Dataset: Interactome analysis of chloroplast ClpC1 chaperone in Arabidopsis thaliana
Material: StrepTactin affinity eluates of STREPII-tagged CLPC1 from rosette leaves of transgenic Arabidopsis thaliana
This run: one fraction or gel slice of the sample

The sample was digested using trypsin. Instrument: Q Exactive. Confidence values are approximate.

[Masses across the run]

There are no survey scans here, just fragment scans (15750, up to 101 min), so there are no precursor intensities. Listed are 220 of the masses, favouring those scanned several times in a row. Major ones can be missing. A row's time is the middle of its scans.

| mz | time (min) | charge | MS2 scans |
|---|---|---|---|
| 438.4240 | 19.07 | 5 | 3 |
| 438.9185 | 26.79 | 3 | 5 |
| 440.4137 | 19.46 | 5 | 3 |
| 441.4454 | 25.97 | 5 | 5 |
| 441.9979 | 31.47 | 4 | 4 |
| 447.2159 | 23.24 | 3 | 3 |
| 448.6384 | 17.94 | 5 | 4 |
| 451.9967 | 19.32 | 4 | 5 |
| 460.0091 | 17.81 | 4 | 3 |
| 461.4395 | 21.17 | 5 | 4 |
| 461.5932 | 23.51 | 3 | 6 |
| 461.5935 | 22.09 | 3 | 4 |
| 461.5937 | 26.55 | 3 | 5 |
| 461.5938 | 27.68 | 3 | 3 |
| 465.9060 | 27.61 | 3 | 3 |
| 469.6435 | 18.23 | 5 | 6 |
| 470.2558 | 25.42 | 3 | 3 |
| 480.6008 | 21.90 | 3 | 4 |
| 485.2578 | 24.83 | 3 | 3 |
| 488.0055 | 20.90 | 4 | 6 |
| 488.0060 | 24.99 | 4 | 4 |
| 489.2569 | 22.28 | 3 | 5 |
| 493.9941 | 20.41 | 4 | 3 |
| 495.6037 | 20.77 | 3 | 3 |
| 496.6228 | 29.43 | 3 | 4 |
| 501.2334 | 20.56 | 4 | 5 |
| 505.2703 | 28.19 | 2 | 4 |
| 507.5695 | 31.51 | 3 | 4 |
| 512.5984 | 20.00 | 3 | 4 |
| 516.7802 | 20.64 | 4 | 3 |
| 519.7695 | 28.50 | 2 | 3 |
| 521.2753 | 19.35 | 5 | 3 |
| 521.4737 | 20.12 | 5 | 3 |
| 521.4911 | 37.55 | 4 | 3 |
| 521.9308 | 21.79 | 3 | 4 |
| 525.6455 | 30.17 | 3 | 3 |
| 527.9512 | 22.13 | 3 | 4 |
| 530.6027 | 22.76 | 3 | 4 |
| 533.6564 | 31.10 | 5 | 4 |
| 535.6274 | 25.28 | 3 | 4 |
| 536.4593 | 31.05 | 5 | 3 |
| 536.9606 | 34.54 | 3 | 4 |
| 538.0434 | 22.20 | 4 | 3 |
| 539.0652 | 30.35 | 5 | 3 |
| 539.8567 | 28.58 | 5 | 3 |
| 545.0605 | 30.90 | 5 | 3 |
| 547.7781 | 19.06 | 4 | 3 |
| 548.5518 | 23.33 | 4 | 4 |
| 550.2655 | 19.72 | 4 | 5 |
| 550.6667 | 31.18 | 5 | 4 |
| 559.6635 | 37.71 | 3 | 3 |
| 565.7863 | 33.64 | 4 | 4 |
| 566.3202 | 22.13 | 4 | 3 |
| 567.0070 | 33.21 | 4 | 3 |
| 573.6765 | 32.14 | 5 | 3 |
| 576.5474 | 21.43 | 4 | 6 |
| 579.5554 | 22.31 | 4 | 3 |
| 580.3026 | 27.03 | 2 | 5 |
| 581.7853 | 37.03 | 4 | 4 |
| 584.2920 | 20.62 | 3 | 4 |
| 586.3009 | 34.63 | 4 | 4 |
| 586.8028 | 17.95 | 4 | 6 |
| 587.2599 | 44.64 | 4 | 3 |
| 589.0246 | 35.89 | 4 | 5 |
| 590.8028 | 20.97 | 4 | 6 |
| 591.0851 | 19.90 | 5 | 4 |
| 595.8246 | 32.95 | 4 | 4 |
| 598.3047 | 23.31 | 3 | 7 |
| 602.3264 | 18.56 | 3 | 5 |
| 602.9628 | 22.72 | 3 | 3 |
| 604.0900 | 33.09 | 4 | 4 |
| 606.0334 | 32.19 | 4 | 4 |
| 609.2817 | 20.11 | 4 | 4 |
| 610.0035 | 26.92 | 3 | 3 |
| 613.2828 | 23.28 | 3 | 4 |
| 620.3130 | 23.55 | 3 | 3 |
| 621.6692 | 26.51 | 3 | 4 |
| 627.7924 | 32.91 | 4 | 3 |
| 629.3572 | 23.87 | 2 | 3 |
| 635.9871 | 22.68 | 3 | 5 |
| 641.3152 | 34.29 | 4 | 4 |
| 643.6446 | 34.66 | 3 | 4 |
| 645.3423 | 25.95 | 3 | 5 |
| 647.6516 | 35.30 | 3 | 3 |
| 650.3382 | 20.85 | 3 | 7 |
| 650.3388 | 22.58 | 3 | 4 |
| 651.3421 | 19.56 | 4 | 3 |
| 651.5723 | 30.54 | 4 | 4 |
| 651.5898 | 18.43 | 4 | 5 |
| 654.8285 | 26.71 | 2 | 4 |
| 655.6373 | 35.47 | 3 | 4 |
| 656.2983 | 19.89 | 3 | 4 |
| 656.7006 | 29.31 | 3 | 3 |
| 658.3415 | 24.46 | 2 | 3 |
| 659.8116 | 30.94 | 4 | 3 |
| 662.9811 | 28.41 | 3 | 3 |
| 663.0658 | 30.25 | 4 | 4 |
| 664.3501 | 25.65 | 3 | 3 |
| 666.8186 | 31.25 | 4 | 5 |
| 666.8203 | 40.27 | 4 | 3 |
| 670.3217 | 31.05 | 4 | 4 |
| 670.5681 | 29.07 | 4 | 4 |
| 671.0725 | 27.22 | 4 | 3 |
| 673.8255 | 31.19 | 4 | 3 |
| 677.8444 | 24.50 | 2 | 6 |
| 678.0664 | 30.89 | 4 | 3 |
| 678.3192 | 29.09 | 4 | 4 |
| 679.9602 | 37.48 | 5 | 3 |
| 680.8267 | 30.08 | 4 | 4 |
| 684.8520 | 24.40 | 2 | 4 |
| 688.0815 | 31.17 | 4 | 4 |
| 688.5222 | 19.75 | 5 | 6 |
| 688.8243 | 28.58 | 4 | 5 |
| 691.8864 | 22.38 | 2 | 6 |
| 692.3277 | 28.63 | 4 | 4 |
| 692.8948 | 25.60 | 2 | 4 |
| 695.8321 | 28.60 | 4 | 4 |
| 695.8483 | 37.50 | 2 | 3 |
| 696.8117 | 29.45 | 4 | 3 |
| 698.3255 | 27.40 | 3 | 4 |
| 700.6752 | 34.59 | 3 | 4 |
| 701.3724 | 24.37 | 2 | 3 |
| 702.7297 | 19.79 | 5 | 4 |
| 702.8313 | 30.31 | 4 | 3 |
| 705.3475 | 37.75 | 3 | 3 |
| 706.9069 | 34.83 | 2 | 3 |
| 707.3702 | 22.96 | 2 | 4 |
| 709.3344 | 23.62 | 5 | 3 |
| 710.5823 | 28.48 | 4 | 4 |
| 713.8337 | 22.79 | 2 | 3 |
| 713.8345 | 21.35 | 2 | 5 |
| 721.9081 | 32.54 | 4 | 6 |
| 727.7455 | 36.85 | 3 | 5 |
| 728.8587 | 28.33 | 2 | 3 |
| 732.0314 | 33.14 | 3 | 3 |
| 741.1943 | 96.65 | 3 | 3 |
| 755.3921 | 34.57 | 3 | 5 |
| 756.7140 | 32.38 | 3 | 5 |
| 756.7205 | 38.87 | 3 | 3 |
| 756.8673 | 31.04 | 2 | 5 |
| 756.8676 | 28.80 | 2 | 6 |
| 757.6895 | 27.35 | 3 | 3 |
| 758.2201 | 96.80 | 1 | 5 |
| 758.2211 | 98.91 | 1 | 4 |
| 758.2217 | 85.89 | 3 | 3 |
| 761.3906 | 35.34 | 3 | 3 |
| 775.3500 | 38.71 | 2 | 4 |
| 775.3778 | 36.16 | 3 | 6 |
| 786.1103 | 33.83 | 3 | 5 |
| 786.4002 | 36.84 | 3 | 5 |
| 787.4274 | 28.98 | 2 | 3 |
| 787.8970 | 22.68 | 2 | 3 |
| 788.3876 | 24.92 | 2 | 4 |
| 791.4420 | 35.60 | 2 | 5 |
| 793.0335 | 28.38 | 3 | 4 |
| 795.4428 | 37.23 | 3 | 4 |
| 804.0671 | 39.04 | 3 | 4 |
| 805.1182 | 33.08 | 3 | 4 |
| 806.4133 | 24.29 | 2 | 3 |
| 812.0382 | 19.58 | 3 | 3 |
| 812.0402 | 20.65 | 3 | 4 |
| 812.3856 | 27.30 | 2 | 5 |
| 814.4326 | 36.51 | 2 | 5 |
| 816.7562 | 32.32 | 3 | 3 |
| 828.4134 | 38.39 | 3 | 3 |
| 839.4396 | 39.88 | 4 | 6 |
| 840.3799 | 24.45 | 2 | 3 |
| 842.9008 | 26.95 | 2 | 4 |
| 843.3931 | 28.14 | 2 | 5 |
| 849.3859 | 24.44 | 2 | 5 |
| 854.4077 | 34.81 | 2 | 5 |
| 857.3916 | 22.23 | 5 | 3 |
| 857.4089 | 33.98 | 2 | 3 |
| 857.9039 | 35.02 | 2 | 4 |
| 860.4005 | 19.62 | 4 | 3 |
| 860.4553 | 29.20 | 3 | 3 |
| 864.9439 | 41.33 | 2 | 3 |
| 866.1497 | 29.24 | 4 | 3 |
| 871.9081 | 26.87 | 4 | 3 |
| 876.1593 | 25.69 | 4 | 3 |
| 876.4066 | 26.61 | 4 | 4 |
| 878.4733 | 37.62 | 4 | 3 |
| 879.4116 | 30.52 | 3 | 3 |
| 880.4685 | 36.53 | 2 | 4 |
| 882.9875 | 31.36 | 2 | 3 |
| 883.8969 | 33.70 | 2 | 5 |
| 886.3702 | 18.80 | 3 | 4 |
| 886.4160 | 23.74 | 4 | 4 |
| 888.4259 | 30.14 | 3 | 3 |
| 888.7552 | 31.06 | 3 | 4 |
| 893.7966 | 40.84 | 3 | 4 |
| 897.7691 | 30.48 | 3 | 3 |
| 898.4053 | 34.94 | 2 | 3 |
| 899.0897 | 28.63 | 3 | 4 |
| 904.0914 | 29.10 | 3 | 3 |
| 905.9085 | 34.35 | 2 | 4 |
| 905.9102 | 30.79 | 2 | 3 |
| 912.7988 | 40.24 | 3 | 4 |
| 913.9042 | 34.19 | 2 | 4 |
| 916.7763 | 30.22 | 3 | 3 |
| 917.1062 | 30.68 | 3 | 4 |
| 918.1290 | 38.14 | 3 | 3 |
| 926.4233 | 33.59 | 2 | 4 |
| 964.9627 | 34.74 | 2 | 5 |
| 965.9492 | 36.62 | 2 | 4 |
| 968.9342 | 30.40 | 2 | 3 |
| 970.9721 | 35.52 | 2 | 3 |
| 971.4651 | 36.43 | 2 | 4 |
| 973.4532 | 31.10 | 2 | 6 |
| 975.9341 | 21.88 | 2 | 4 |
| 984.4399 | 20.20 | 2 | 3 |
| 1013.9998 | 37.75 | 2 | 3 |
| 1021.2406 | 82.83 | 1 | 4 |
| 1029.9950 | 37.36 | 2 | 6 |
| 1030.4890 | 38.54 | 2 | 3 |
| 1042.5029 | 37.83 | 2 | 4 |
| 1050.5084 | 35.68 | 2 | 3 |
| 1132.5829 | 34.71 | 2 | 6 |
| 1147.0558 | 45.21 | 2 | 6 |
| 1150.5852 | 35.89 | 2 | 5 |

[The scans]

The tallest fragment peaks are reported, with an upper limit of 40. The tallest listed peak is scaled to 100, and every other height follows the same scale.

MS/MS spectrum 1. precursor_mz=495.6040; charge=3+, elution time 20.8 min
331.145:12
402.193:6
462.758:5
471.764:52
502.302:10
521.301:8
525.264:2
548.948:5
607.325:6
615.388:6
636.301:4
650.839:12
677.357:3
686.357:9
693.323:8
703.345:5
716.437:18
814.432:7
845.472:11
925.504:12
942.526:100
Fragment annotation: 942.526 -> y9, 471.764 -> y9^2+, 521.301 -> y10^2+ +V, 686.357 -> y13^2+ +NSE, 925.504 -> y9-NH3, 462.758 -> y9-H2O^2+, 677.357 -> y13-H2O^2+, 525.264 -> b5-H2O
Ranked matches:
  INSEVVNISLPDGK (60%)

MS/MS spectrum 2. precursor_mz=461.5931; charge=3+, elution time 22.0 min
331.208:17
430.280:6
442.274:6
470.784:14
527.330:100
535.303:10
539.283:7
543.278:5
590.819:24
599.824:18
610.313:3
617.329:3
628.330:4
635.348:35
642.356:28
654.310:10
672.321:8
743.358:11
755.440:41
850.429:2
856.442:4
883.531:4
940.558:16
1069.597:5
Fragment annotation: 331.208 -> y3 +VGR, 430.280 -> y4 +V, 527.330 -> y5 +P, 642.356 -> y6 +D, 755.440 -> y7 +L, 883.531 -> y8 +K, 442.274 -> y8^2+, 940.558 -> y9 +G, 470.784 -> y9^2+, 1069.597 -> y10 +E, 535.303 -> y10^2+, 599.824 -> y11^2+ +E, 635.348 -> y12^2+ +A, 628.330 -> b6, 856.442 -> b8 +LD, 590.819 -> y11-H2O^2+, 610.313 -> b6-H2O
Ranked matches:
  LAEEGKLDPVVGR (99%)

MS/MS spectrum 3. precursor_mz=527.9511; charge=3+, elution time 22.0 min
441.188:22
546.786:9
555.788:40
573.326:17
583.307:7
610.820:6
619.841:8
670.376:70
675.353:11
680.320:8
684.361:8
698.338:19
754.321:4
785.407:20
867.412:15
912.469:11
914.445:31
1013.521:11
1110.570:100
Fragment annotation: 573.326 -> y5, 670.376 -> y6 +P, 785.407 -> y7 +D, 914.445 -> y8 +E, 1013.521 -> y9 +V, 1110.570 -> y10 +P, 555.788 -> y10^2+, 619.841 -> y11^2+ +K, 684.361 -> y12^2+ +E, 912.469 -> b8, 546.786 -> y10-H2O^2+, 610.820 -> y11-H2O^2+, 675.353 -> y12-H2O^2+
Ranked matches:
  TIEKPVEDPSELPK (99%)

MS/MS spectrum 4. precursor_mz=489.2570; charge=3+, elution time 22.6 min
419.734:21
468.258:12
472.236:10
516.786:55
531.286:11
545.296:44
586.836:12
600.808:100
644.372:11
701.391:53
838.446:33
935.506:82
Fragment annotation: 531.286 -> y4, 644.372 -> y5 +I, 701.391 -> y6 +G, 838.446 -> y7 +H, 419.734 -> y7^2+, 935.506 -> y8 +P, 468.258 -> y8^2+, 516.786 -> y9^2+ +P, 545.296 -> y10^2+ +G, 600.808 -> y11-NH3^2+
Ranked matches:
  TFQGPPHGIQVER (99%)

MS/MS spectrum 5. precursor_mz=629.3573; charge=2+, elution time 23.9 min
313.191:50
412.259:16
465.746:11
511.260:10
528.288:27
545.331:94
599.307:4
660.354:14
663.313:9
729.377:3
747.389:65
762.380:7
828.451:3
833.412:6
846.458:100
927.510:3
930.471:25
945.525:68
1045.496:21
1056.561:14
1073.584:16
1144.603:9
Fragment annotation: 545.331 -> y5, 660.354 -> y6 +D, 747.389 -> y7 +S, 846.458 -> y8 +V, 945.525 -> y9 +V, 1073.584 -> y10 +Q, 313.191 -> b3 +LAQ, 412.259 -> b4 +V, 729.377 -> y7-H2O, 828.451 -> y8-H2O, 927.510 -> y9-H2O, 1056.561 -> y10-NH3, 528.288 -> y10-H2O^2+
Ranked matches:
  LAQVVSDPSLTK (99%)

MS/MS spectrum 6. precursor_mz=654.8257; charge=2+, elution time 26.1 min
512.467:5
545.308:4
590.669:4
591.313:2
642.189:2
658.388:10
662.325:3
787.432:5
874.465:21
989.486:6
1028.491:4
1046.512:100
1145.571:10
Fragment annotation: 545.308 -> y4, 658.388 -> y5 +L, 787.432 -> y6 +E, 874.465 -> y7 +S, 989.486 -> y8 +D, 1046.512 -> y9 +G, 1145.571 -> y10 +V
Ranked matches:
  YVGDSELQLER (99%)

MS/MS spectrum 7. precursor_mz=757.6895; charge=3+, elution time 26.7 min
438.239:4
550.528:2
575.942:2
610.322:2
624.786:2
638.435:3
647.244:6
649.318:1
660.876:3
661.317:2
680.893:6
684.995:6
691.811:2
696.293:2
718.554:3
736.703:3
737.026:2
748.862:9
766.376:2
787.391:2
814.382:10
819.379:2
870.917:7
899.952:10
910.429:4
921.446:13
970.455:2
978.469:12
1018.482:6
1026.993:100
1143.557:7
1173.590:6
Fragment annotation: 438.239 -> y4, 610.322 -> y6 +TA, 910.429 -> y9 +GNE, 748.862 -> y14^2+, 814.382 -> y15^2+ +M, 870.917 -> y16^2+ +L, 921.446 -> y17^2+ +T, 978.469 -> y18^2+ +N, 1026.993 -> y19^2+ +P, 684.995 -> y19^3+, 1018.482 -> y19-NH3^2+
Ranked matches:
  AM[Oxidation]PNTLMFRPADGNETAGAYK (90%)

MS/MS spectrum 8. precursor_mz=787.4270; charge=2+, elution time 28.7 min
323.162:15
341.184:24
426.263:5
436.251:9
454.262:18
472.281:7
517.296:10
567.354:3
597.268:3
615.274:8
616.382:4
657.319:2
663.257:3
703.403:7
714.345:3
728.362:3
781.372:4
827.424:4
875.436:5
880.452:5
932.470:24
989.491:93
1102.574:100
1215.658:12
Fragment annotation: 517.296 -> y5, 703.403 -> y7 +SV, 875.436 -> y9 +GD, 932.470 -> y10 +G, 989.491 -> y11 +G, 1102.574 -> y12 +I, 1215.658 -> y13 +I, 472.281 -> b5, 341.184 -> b4-H2O, 454.262 -> b5-H2O, 567.354 -> b6-H2O
Ranked matches:
  GVTTIIGGGDSVAAVEK (90%)

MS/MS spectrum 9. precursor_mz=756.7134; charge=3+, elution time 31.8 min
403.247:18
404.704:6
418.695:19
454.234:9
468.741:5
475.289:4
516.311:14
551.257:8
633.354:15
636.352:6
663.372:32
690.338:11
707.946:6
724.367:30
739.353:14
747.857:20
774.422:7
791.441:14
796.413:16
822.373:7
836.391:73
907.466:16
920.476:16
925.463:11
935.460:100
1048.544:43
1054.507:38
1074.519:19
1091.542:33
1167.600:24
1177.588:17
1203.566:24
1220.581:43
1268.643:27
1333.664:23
Fragment annotation: 1048.544 -> y9, 1177.588 -> y10 +E, 1091.542 -> b8, 1220.581 -> b9 +E, 1074.519 -> b8-NH3, 1203.566 -> b9-NH3
Ranked matches:
  LHHLHHC[Carbamidomethyl]RENQC[Carbamidomethyl]TSVLVK (60%)
Probable second peptide in the scan: M[Oxidation]PTLEEYGTNLTK/2 at m/z 756.87, with 475.289 -> y4, 633.354 -> y6, 925.463 -> y8, 1054.507 -> y9, 1268.643 -> y11

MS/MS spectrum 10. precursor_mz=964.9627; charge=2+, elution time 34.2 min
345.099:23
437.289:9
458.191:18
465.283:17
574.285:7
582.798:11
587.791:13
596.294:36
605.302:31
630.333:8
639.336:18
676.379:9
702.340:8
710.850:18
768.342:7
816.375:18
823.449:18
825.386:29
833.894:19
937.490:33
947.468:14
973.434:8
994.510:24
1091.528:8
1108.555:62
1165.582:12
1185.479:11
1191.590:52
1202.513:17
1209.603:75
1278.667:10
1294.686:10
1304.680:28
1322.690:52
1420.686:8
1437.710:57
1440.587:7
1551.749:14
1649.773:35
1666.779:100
Fragment annotation: 465.283 -> b4, 676.379 -> b6 +PN, 823.449 -> b7 +F, 937.490 -> b8 +N, 994.510 -> b9 +G, 1108.555 -> b10 +N, 1209.603 -> b11 +T, 605.302 -> b11^2+, 1322.690 -> b12 +L, 1437.710 -> b13 +D, 1551.749 -> b14 +N, 1666.779 -> b15 +D, 833.894 -> b15^2+, 1091.528 -> b10-NH3, 1191.590 -> b11-H2O, 596.294 -> b11-H2O^2+, 1304.680 -> b12-H2O, 1420.686 -> b13-NH3, 710.850 -> b13-NH3^2+, 1649.773 -> b15-NH3, 825.386 -> b15-NH3^2+, 437.289 -> a4, 1294.686 -> a12, 458.191 -> internal-LDND
Ranked matches:
  IITHPNFNGNTLDNDIM (99%)

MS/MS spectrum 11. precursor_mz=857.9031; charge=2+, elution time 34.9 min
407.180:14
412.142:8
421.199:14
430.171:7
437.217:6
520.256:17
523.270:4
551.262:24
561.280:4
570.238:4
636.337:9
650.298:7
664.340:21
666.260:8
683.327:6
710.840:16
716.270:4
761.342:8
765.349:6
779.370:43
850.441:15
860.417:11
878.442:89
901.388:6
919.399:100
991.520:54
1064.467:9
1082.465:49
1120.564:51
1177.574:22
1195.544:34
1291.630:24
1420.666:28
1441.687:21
Fragment annotation: 650.298 -> y6, 919.399 -> y9 +PGD, 1082.465 -> y10 +Y, 1195.544 -> y11 +L, 1441.687 -> y13 +FV, 520.256 -> b4, 901.388 -> y9-H2O
Ranked matches:
  IC[Carbamidomethyl]FVLYPGDESTEGK (90%)

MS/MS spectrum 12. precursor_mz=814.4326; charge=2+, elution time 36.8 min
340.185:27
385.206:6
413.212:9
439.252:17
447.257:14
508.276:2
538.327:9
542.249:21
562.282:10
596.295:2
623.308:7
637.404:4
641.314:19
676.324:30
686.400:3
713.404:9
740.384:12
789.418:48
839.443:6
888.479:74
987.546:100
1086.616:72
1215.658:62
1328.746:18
Fragment annotation: 447.257 -> y5, 562.282 -> y6 +D, 676.324 -> y7 +N, 789.418 -> y8 +L, 888.479 -> y9 +V, 987.546 -> y10 +V, 1086.616 -> y11 +V, 1215.658 -> y12 +E, 1328.746 -> y13 +L, 713.404 -> y14^2+ +P, 542.249 -> b5, 641.314 -> b6 +V, 740.384 -> b7 +V, 839.443 -> b8 +V, 623.308 -> b6-H2O, 340.185 -> internal-PLE, 439.252 -> internal-PLEV, 538.327 -> internal-PLEVV
Ranked matches:
  DSPLEVVVLNDSGGVK (99%)

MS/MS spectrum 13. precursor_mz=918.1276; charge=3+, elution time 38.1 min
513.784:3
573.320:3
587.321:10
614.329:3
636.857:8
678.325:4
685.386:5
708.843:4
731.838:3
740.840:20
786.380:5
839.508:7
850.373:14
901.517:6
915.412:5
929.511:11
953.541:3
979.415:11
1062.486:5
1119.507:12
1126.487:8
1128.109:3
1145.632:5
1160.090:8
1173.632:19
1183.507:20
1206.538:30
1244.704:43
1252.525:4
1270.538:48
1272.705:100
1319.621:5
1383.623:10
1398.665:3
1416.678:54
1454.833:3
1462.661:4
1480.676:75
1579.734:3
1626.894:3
Fragment annotation: 678.325 -> y5, 850.373 -> y7 +GD, 979.415 -> y8 +E, 1126.487 -> y9 +F, 1183.507 -> y10 +G, 1270.538 -> y11 +S, 1383.623 -> y12 +I, 1480.676 -> y13 +P, 740.840 -> y13^2+, 1579.734 -> y14 +V, 1160.090 -> y20^2+, 929.511 -> b8, 513.784 -> b9^2+ +P, 1173.632 -> b10 +F, 587.321 -> b10^2+, 1272.705 -> b11 +V, 636.857 -> b11^2+, 685.386 -> b12^2+ +P, 1626.894 -> b15 +ISG, 614.329 -> y5-CH4SO, 786.380 -> y7-CH4SO, 915.412 -> y8-CH4SO, 1062.486 -> y9-CH4SO, 1119.507 -> y10-CH4SO, 1206.538 -> y11-CH4SO, 1252.525 -> y11-H2O, 1319.621 -> y12-CH4SO, 1416.678 -> y13-CH4SO, 1462.661 -> y13-H2O, 708.843 -> y13-CH4SO^2+, 731.838 -> y13-H2O^2+, 901.517 -> a8, 1145.632 -> a10, 1244.704 -> a11
Ranked matches:
  VGYNPDK[Trimethyl]IPFVPISGFEGDNM[Oxidation]IER (85%)

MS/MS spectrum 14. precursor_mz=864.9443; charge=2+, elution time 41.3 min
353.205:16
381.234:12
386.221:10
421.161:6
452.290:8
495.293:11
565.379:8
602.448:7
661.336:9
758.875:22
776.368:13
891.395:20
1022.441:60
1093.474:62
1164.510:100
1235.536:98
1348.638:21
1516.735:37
Fragment annotation: 386.221 -> y3 +NPR, 661.336 -> y5 +FQ, 776.368 -> y6 +D, 891.395 -> y7 +D, 1022.441 -> y8 +M, 1093.474 -> y9 +A, 1164.510 -> y10 +A, 1235.536 -> y11 +A, 1348.638 -> y12 +L, 1516.735 -> y14 +PA, 758.875 -> y14^2+, 565.379 -> b6, 495.293 -> internal-PALAAA
Ranked matches:
  VLPALAAAMDDFQNPR (99%)

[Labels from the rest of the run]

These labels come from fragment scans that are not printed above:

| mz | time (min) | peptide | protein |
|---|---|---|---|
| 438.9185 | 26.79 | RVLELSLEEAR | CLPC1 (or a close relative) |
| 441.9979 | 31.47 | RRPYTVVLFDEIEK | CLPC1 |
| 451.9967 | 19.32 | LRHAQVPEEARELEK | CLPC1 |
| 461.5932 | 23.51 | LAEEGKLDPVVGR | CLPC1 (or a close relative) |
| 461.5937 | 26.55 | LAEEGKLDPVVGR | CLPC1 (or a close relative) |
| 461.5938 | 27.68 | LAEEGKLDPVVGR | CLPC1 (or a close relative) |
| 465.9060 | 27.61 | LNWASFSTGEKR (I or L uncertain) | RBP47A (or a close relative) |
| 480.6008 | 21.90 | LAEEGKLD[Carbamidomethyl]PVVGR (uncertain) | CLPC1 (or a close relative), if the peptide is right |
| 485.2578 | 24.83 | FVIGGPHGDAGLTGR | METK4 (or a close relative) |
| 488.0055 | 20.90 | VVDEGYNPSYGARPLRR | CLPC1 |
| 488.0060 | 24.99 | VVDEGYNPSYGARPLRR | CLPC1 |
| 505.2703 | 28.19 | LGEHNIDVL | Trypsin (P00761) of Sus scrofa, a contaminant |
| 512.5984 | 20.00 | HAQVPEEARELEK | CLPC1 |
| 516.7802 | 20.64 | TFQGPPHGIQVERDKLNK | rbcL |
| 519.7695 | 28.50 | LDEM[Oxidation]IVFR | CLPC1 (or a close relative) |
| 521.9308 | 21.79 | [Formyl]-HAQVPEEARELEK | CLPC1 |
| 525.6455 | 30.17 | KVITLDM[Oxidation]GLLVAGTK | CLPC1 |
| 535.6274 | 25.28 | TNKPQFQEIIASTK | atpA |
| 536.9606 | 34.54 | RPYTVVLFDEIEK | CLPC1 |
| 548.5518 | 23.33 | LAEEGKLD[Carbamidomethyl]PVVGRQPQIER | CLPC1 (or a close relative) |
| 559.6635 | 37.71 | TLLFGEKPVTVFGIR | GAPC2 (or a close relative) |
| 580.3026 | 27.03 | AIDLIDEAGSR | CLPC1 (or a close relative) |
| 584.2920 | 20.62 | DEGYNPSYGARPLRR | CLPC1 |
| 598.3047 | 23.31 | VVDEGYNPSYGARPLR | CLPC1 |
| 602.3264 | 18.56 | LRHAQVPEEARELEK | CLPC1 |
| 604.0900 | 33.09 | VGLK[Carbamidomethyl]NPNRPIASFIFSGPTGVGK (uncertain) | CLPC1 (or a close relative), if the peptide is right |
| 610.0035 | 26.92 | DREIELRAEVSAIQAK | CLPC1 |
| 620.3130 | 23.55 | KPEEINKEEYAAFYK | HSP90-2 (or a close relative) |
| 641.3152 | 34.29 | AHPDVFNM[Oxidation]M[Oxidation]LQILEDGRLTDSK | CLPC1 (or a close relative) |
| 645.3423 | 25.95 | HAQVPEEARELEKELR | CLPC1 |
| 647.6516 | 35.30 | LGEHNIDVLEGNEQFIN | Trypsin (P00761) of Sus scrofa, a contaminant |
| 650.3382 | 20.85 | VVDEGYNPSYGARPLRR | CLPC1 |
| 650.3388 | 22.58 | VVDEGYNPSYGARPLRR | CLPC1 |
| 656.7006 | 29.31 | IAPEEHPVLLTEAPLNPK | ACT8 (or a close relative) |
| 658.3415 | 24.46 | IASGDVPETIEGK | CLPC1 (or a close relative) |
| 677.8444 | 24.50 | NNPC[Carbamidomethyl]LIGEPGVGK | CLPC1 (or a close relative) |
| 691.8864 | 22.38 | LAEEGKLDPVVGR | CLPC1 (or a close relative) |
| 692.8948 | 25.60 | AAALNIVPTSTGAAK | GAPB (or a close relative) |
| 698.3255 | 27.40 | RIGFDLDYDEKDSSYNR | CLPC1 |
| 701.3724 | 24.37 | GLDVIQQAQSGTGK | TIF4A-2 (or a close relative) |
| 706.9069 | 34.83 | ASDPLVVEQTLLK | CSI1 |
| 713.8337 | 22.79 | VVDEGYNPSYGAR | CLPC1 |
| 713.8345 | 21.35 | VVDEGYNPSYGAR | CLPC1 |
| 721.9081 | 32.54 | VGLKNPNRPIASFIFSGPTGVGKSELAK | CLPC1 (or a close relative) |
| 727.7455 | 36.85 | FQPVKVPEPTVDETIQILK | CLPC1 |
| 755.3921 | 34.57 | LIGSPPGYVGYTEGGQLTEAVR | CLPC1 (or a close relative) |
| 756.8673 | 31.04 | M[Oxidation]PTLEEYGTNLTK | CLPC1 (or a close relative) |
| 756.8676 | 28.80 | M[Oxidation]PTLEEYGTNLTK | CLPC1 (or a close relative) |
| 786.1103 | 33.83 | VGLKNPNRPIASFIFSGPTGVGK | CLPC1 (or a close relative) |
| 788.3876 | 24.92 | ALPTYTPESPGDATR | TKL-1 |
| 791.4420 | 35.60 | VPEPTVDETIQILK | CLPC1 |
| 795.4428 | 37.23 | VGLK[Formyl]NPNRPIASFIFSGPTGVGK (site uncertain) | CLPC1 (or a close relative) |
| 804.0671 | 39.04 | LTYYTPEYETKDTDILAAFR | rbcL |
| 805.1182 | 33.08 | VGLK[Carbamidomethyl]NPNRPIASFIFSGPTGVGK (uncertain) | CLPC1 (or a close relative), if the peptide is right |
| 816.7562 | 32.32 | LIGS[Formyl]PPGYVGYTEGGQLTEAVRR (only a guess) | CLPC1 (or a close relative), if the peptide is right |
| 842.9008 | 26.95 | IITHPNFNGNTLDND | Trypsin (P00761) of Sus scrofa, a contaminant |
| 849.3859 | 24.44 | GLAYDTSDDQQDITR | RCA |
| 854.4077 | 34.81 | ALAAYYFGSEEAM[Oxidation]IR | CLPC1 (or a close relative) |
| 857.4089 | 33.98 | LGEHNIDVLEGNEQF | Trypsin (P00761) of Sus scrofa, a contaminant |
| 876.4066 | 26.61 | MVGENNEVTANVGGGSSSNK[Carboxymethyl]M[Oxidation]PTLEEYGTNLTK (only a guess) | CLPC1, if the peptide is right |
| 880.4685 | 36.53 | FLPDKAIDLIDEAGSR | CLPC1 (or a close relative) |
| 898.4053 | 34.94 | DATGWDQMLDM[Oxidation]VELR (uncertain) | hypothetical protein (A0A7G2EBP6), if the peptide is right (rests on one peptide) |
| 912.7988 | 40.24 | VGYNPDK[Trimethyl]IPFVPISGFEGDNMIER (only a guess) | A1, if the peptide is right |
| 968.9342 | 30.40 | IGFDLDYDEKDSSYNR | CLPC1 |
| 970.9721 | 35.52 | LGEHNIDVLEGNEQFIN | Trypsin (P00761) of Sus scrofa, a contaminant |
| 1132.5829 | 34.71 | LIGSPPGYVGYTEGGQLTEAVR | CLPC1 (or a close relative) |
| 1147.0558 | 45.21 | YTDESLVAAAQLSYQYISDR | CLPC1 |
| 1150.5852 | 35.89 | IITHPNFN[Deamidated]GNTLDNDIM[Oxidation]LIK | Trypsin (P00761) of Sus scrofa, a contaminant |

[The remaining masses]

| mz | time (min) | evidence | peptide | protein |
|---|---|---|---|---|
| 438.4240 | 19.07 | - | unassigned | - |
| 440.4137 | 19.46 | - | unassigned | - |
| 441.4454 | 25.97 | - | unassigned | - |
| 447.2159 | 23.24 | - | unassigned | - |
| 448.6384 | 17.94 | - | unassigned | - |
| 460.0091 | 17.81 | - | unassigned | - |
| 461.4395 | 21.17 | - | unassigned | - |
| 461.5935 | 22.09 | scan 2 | LAEEGKLDPVVGR | CLPC1 (or a close relative) |
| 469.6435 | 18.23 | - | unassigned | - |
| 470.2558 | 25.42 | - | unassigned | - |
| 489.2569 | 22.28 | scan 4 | TFQGPPHGIQVER | rbcL |
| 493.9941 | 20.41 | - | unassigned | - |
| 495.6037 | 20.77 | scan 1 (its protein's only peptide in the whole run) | INSEVVNISLPDGK (uncertain) | WAKL6, if the peptide is right (rests on one peptide) |
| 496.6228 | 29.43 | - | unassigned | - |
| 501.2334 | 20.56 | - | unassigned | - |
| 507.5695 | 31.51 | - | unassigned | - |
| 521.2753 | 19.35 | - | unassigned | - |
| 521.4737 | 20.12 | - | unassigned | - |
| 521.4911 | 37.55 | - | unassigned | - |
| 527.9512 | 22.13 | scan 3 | TIEKPVEDPSELPK | GLN2 |
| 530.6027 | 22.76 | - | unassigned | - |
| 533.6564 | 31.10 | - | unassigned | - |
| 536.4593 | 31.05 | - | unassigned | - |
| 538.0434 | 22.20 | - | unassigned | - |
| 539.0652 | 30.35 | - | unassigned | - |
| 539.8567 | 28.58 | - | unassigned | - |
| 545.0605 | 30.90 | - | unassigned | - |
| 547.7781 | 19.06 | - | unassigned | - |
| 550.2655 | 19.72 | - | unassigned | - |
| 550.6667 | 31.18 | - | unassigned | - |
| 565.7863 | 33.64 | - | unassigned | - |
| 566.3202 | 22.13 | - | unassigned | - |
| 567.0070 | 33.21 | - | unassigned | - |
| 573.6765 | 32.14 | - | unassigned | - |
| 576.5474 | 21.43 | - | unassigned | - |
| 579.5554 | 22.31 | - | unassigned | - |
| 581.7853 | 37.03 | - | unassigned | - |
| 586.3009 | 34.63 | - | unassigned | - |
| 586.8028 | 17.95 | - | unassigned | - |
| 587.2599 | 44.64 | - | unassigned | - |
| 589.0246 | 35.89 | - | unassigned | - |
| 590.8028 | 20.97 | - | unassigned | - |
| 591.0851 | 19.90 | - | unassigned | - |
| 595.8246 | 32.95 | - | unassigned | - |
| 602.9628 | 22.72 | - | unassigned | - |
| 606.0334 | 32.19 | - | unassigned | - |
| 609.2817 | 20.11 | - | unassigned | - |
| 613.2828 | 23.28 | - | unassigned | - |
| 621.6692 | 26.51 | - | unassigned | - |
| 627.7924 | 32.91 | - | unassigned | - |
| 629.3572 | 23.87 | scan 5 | LAQVVSDPSLTK | PORB |
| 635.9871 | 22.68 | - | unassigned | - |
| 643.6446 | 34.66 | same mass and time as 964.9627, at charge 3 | IITHPNFNGNTLDNDIM | Trypsin (P00761) of Sus scrofa, a contaminant |
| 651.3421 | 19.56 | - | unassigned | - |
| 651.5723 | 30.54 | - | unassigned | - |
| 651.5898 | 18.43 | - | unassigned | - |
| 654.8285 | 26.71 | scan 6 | YVGDSELQLER | TUBB7 |
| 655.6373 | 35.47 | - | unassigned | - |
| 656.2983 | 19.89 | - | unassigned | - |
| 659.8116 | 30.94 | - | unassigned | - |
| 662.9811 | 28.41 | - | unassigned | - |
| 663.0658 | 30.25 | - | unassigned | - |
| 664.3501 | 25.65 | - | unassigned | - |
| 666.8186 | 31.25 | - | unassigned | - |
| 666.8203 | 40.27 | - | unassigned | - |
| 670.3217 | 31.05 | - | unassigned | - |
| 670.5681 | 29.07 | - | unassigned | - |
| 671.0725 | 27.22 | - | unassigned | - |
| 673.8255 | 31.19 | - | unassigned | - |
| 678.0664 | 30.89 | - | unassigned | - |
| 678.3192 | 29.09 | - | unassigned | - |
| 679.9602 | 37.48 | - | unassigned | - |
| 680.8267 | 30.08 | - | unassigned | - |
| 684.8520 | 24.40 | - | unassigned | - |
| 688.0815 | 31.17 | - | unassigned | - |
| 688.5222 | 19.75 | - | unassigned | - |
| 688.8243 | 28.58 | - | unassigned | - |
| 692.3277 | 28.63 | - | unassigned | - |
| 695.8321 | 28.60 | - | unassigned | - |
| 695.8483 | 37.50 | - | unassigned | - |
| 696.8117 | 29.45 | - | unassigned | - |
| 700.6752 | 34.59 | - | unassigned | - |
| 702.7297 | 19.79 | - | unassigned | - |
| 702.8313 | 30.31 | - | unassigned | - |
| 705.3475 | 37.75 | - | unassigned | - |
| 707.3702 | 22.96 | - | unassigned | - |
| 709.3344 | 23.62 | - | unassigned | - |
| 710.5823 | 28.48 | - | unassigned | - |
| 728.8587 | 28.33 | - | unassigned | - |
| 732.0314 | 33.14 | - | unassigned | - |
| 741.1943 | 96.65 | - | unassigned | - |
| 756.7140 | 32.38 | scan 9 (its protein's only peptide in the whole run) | LHHLHHC[Carbamidomethyl]RENQC[Carbamidomethyl]TSVLVK (uncertain) | hypothetical protein (A0A7G2EU65), if the peptide is right (rests on one peptide) |
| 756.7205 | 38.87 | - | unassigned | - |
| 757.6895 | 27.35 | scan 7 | AM[Oxidation]PNTLMFRPADGNETAGAYK | TKL-1 |
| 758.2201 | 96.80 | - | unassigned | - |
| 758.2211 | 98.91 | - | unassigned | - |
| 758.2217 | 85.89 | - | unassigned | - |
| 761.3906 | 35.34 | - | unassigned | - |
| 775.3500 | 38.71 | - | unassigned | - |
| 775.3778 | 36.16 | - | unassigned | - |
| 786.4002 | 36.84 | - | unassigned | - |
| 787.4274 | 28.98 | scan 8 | GVTTIIGGGDSVAAVEK | PGK1 (or a close relative) |
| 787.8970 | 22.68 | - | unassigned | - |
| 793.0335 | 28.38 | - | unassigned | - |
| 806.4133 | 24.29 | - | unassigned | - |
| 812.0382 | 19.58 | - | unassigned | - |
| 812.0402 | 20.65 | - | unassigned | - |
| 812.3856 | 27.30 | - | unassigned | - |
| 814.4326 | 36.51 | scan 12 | DSPLEVVVLNDSGGVK | GAPB |
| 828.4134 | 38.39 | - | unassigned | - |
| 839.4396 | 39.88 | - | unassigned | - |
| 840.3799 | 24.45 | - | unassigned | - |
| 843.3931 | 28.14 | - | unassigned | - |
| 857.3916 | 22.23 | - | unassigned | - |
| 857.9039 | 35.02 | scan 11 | IC[Carbamidomethyl]FVLYPGDESTEGK | PHS1 |
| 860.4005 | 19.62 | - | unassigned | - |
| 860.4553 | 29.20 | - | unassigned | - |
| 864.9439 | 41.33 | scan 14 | VLPALAAAMDDFQNPR | Emb2734 (A0A178UQ41) |
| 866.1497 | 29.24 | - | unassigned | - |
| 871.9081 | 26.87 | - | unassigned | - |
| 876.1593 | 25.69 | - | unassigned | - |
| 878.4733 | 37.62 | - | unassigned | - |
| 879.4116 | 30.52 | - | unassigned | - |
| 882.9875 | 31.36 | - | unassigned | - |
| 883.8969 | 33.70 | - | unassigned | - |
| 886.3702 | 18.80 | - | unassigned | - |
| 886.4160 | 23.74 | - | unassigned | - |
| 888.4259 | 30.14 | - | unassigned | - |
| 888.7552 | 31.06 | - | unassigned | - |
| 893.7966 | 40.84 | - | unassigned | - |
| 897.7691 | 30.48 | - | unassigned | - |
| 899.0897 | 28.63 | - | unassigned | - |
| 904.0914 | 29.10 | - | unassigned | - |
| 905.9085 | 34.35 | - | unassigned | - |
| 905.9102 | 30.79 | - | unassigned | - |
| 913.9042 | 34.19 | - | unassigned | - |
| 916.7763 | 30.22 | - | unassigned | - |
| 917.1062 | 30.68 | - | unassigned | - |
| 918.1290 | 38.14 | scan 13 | VGYNPDK[Trimethyl]IPFVPISGFEGDNM[Oxidation]IER | A1 |
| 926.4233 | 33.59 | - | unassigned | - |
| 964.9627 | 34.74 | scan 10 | IITHPNFNGNTLDNDIM | Trypsin (P00761) of Sus scrofa, a contaminant |
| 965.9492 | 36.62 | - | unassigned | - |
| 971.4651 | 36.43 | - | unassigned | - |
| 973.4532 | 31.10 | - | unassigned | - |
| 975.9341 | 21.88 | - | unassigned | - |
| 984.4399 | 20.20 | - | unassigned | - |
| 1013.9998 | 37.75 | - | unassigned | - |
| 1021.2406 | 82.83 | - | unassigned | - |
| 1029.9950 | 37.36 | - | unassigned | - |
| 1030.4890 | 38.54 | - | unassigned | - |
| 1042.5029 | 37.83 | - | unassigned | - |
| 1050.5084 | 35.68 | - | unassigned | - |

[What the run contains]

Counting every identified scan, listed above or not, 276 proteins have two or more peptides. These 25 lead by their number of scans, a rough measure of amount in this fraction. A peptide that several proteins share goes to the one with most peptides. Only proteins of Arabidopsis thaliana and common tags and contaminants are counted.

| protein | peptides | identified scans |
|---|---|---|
| Chaperone protein ClpC1, chloroplastic (CLPC1, Q9FI56) | 98 | 681 |
| Trypsin (P00761, Sus scrofa), a common contaminant | 24 | 144 |
| Ribulose bisphosphate carboxylase large chain (rbcL, O03042) | 20 | 64 |
| Ribulose bisphosphate carboxylase/oxygenase activase, chloroplastic (RCA, P10896) | 17 | 48 |
| Ferredoxin-dependent glutamate synthase 1, chloroplastic/mitochondrial (GLU1, Q9ZNZ7) | 28 | 46 |
| Presequence protease 1, chloroplastic/mitochondrial (PREP1, Q9LJL3) | 26 | 40 |
| Transketolase-1, chloroplastic (TKL-1, Q8RWV0) | 15 | 38 |
| Clathrin heavy chain 1 (CHC1, Q0WNJ6) | 24 | 36 |
| ATP synthase subunit alpha, chloroplastic (atpA, P56757) | 16 | 28 |
| Tripeptidyl-peptidase 2 (TPP2, F4JVN6) | 22 | 26 |
| Carbamoyl phosphate synthase arginine-specific large chain, chloroplastic (CARB, Q42601) | 17 | 25 |
| Lipoxygenase 2, chloroplastic (LOX2, P38418) | 15 | 25 |
| Elongation factor 1-alpha 1 (A1, P0DH99) | 8 | 24 |
| At4g22010 (SKS4, O65449) | 9 | 23 |
| ATP synthase subunit beta, chloroplastic (atpB, P19366) | 12 | 21 |
| Glyceraldehyde-3-phosphate dehydrogenase GAPB, chloroplastic (GAPB, P25857) | 10 | 21 |
| Ubiquitin C-terminal hydrolase 12 (UBP12, Q9FPT1) | 18 | 20 |
| Coatomer subunit alpha-2 (At2g21390, Q9SJT9) | 14 | 19 |
| Alpha-glucan phosphorylase 2, cytosolic (PHS2, Q9SD76) | 11 | 19 |
| Tubulin beta-4 chain (TUBB4, P24636) | 10 | 19 |
| Magnesium-chelatase subunit ChlH, chloroplastic (CHLH, Q9FNB0) | 17 | 18 |
| Phosphoglycerate kinase 1, chloroplastic (PGK1, Q9LD57) | 13 | 18 |
| Elongation factor Tu, chloroplastic (TUFA, P17745) | 11 | 18 |
| Actin-8 (ACT8, Q96293) (or a close relative) | 8 | 17 |
| Acetyl-coenzyme A carboxylase carboxyl transferase subunit alpha, chloroplastic (CAC3, Q9LD43) | 13 | 16 |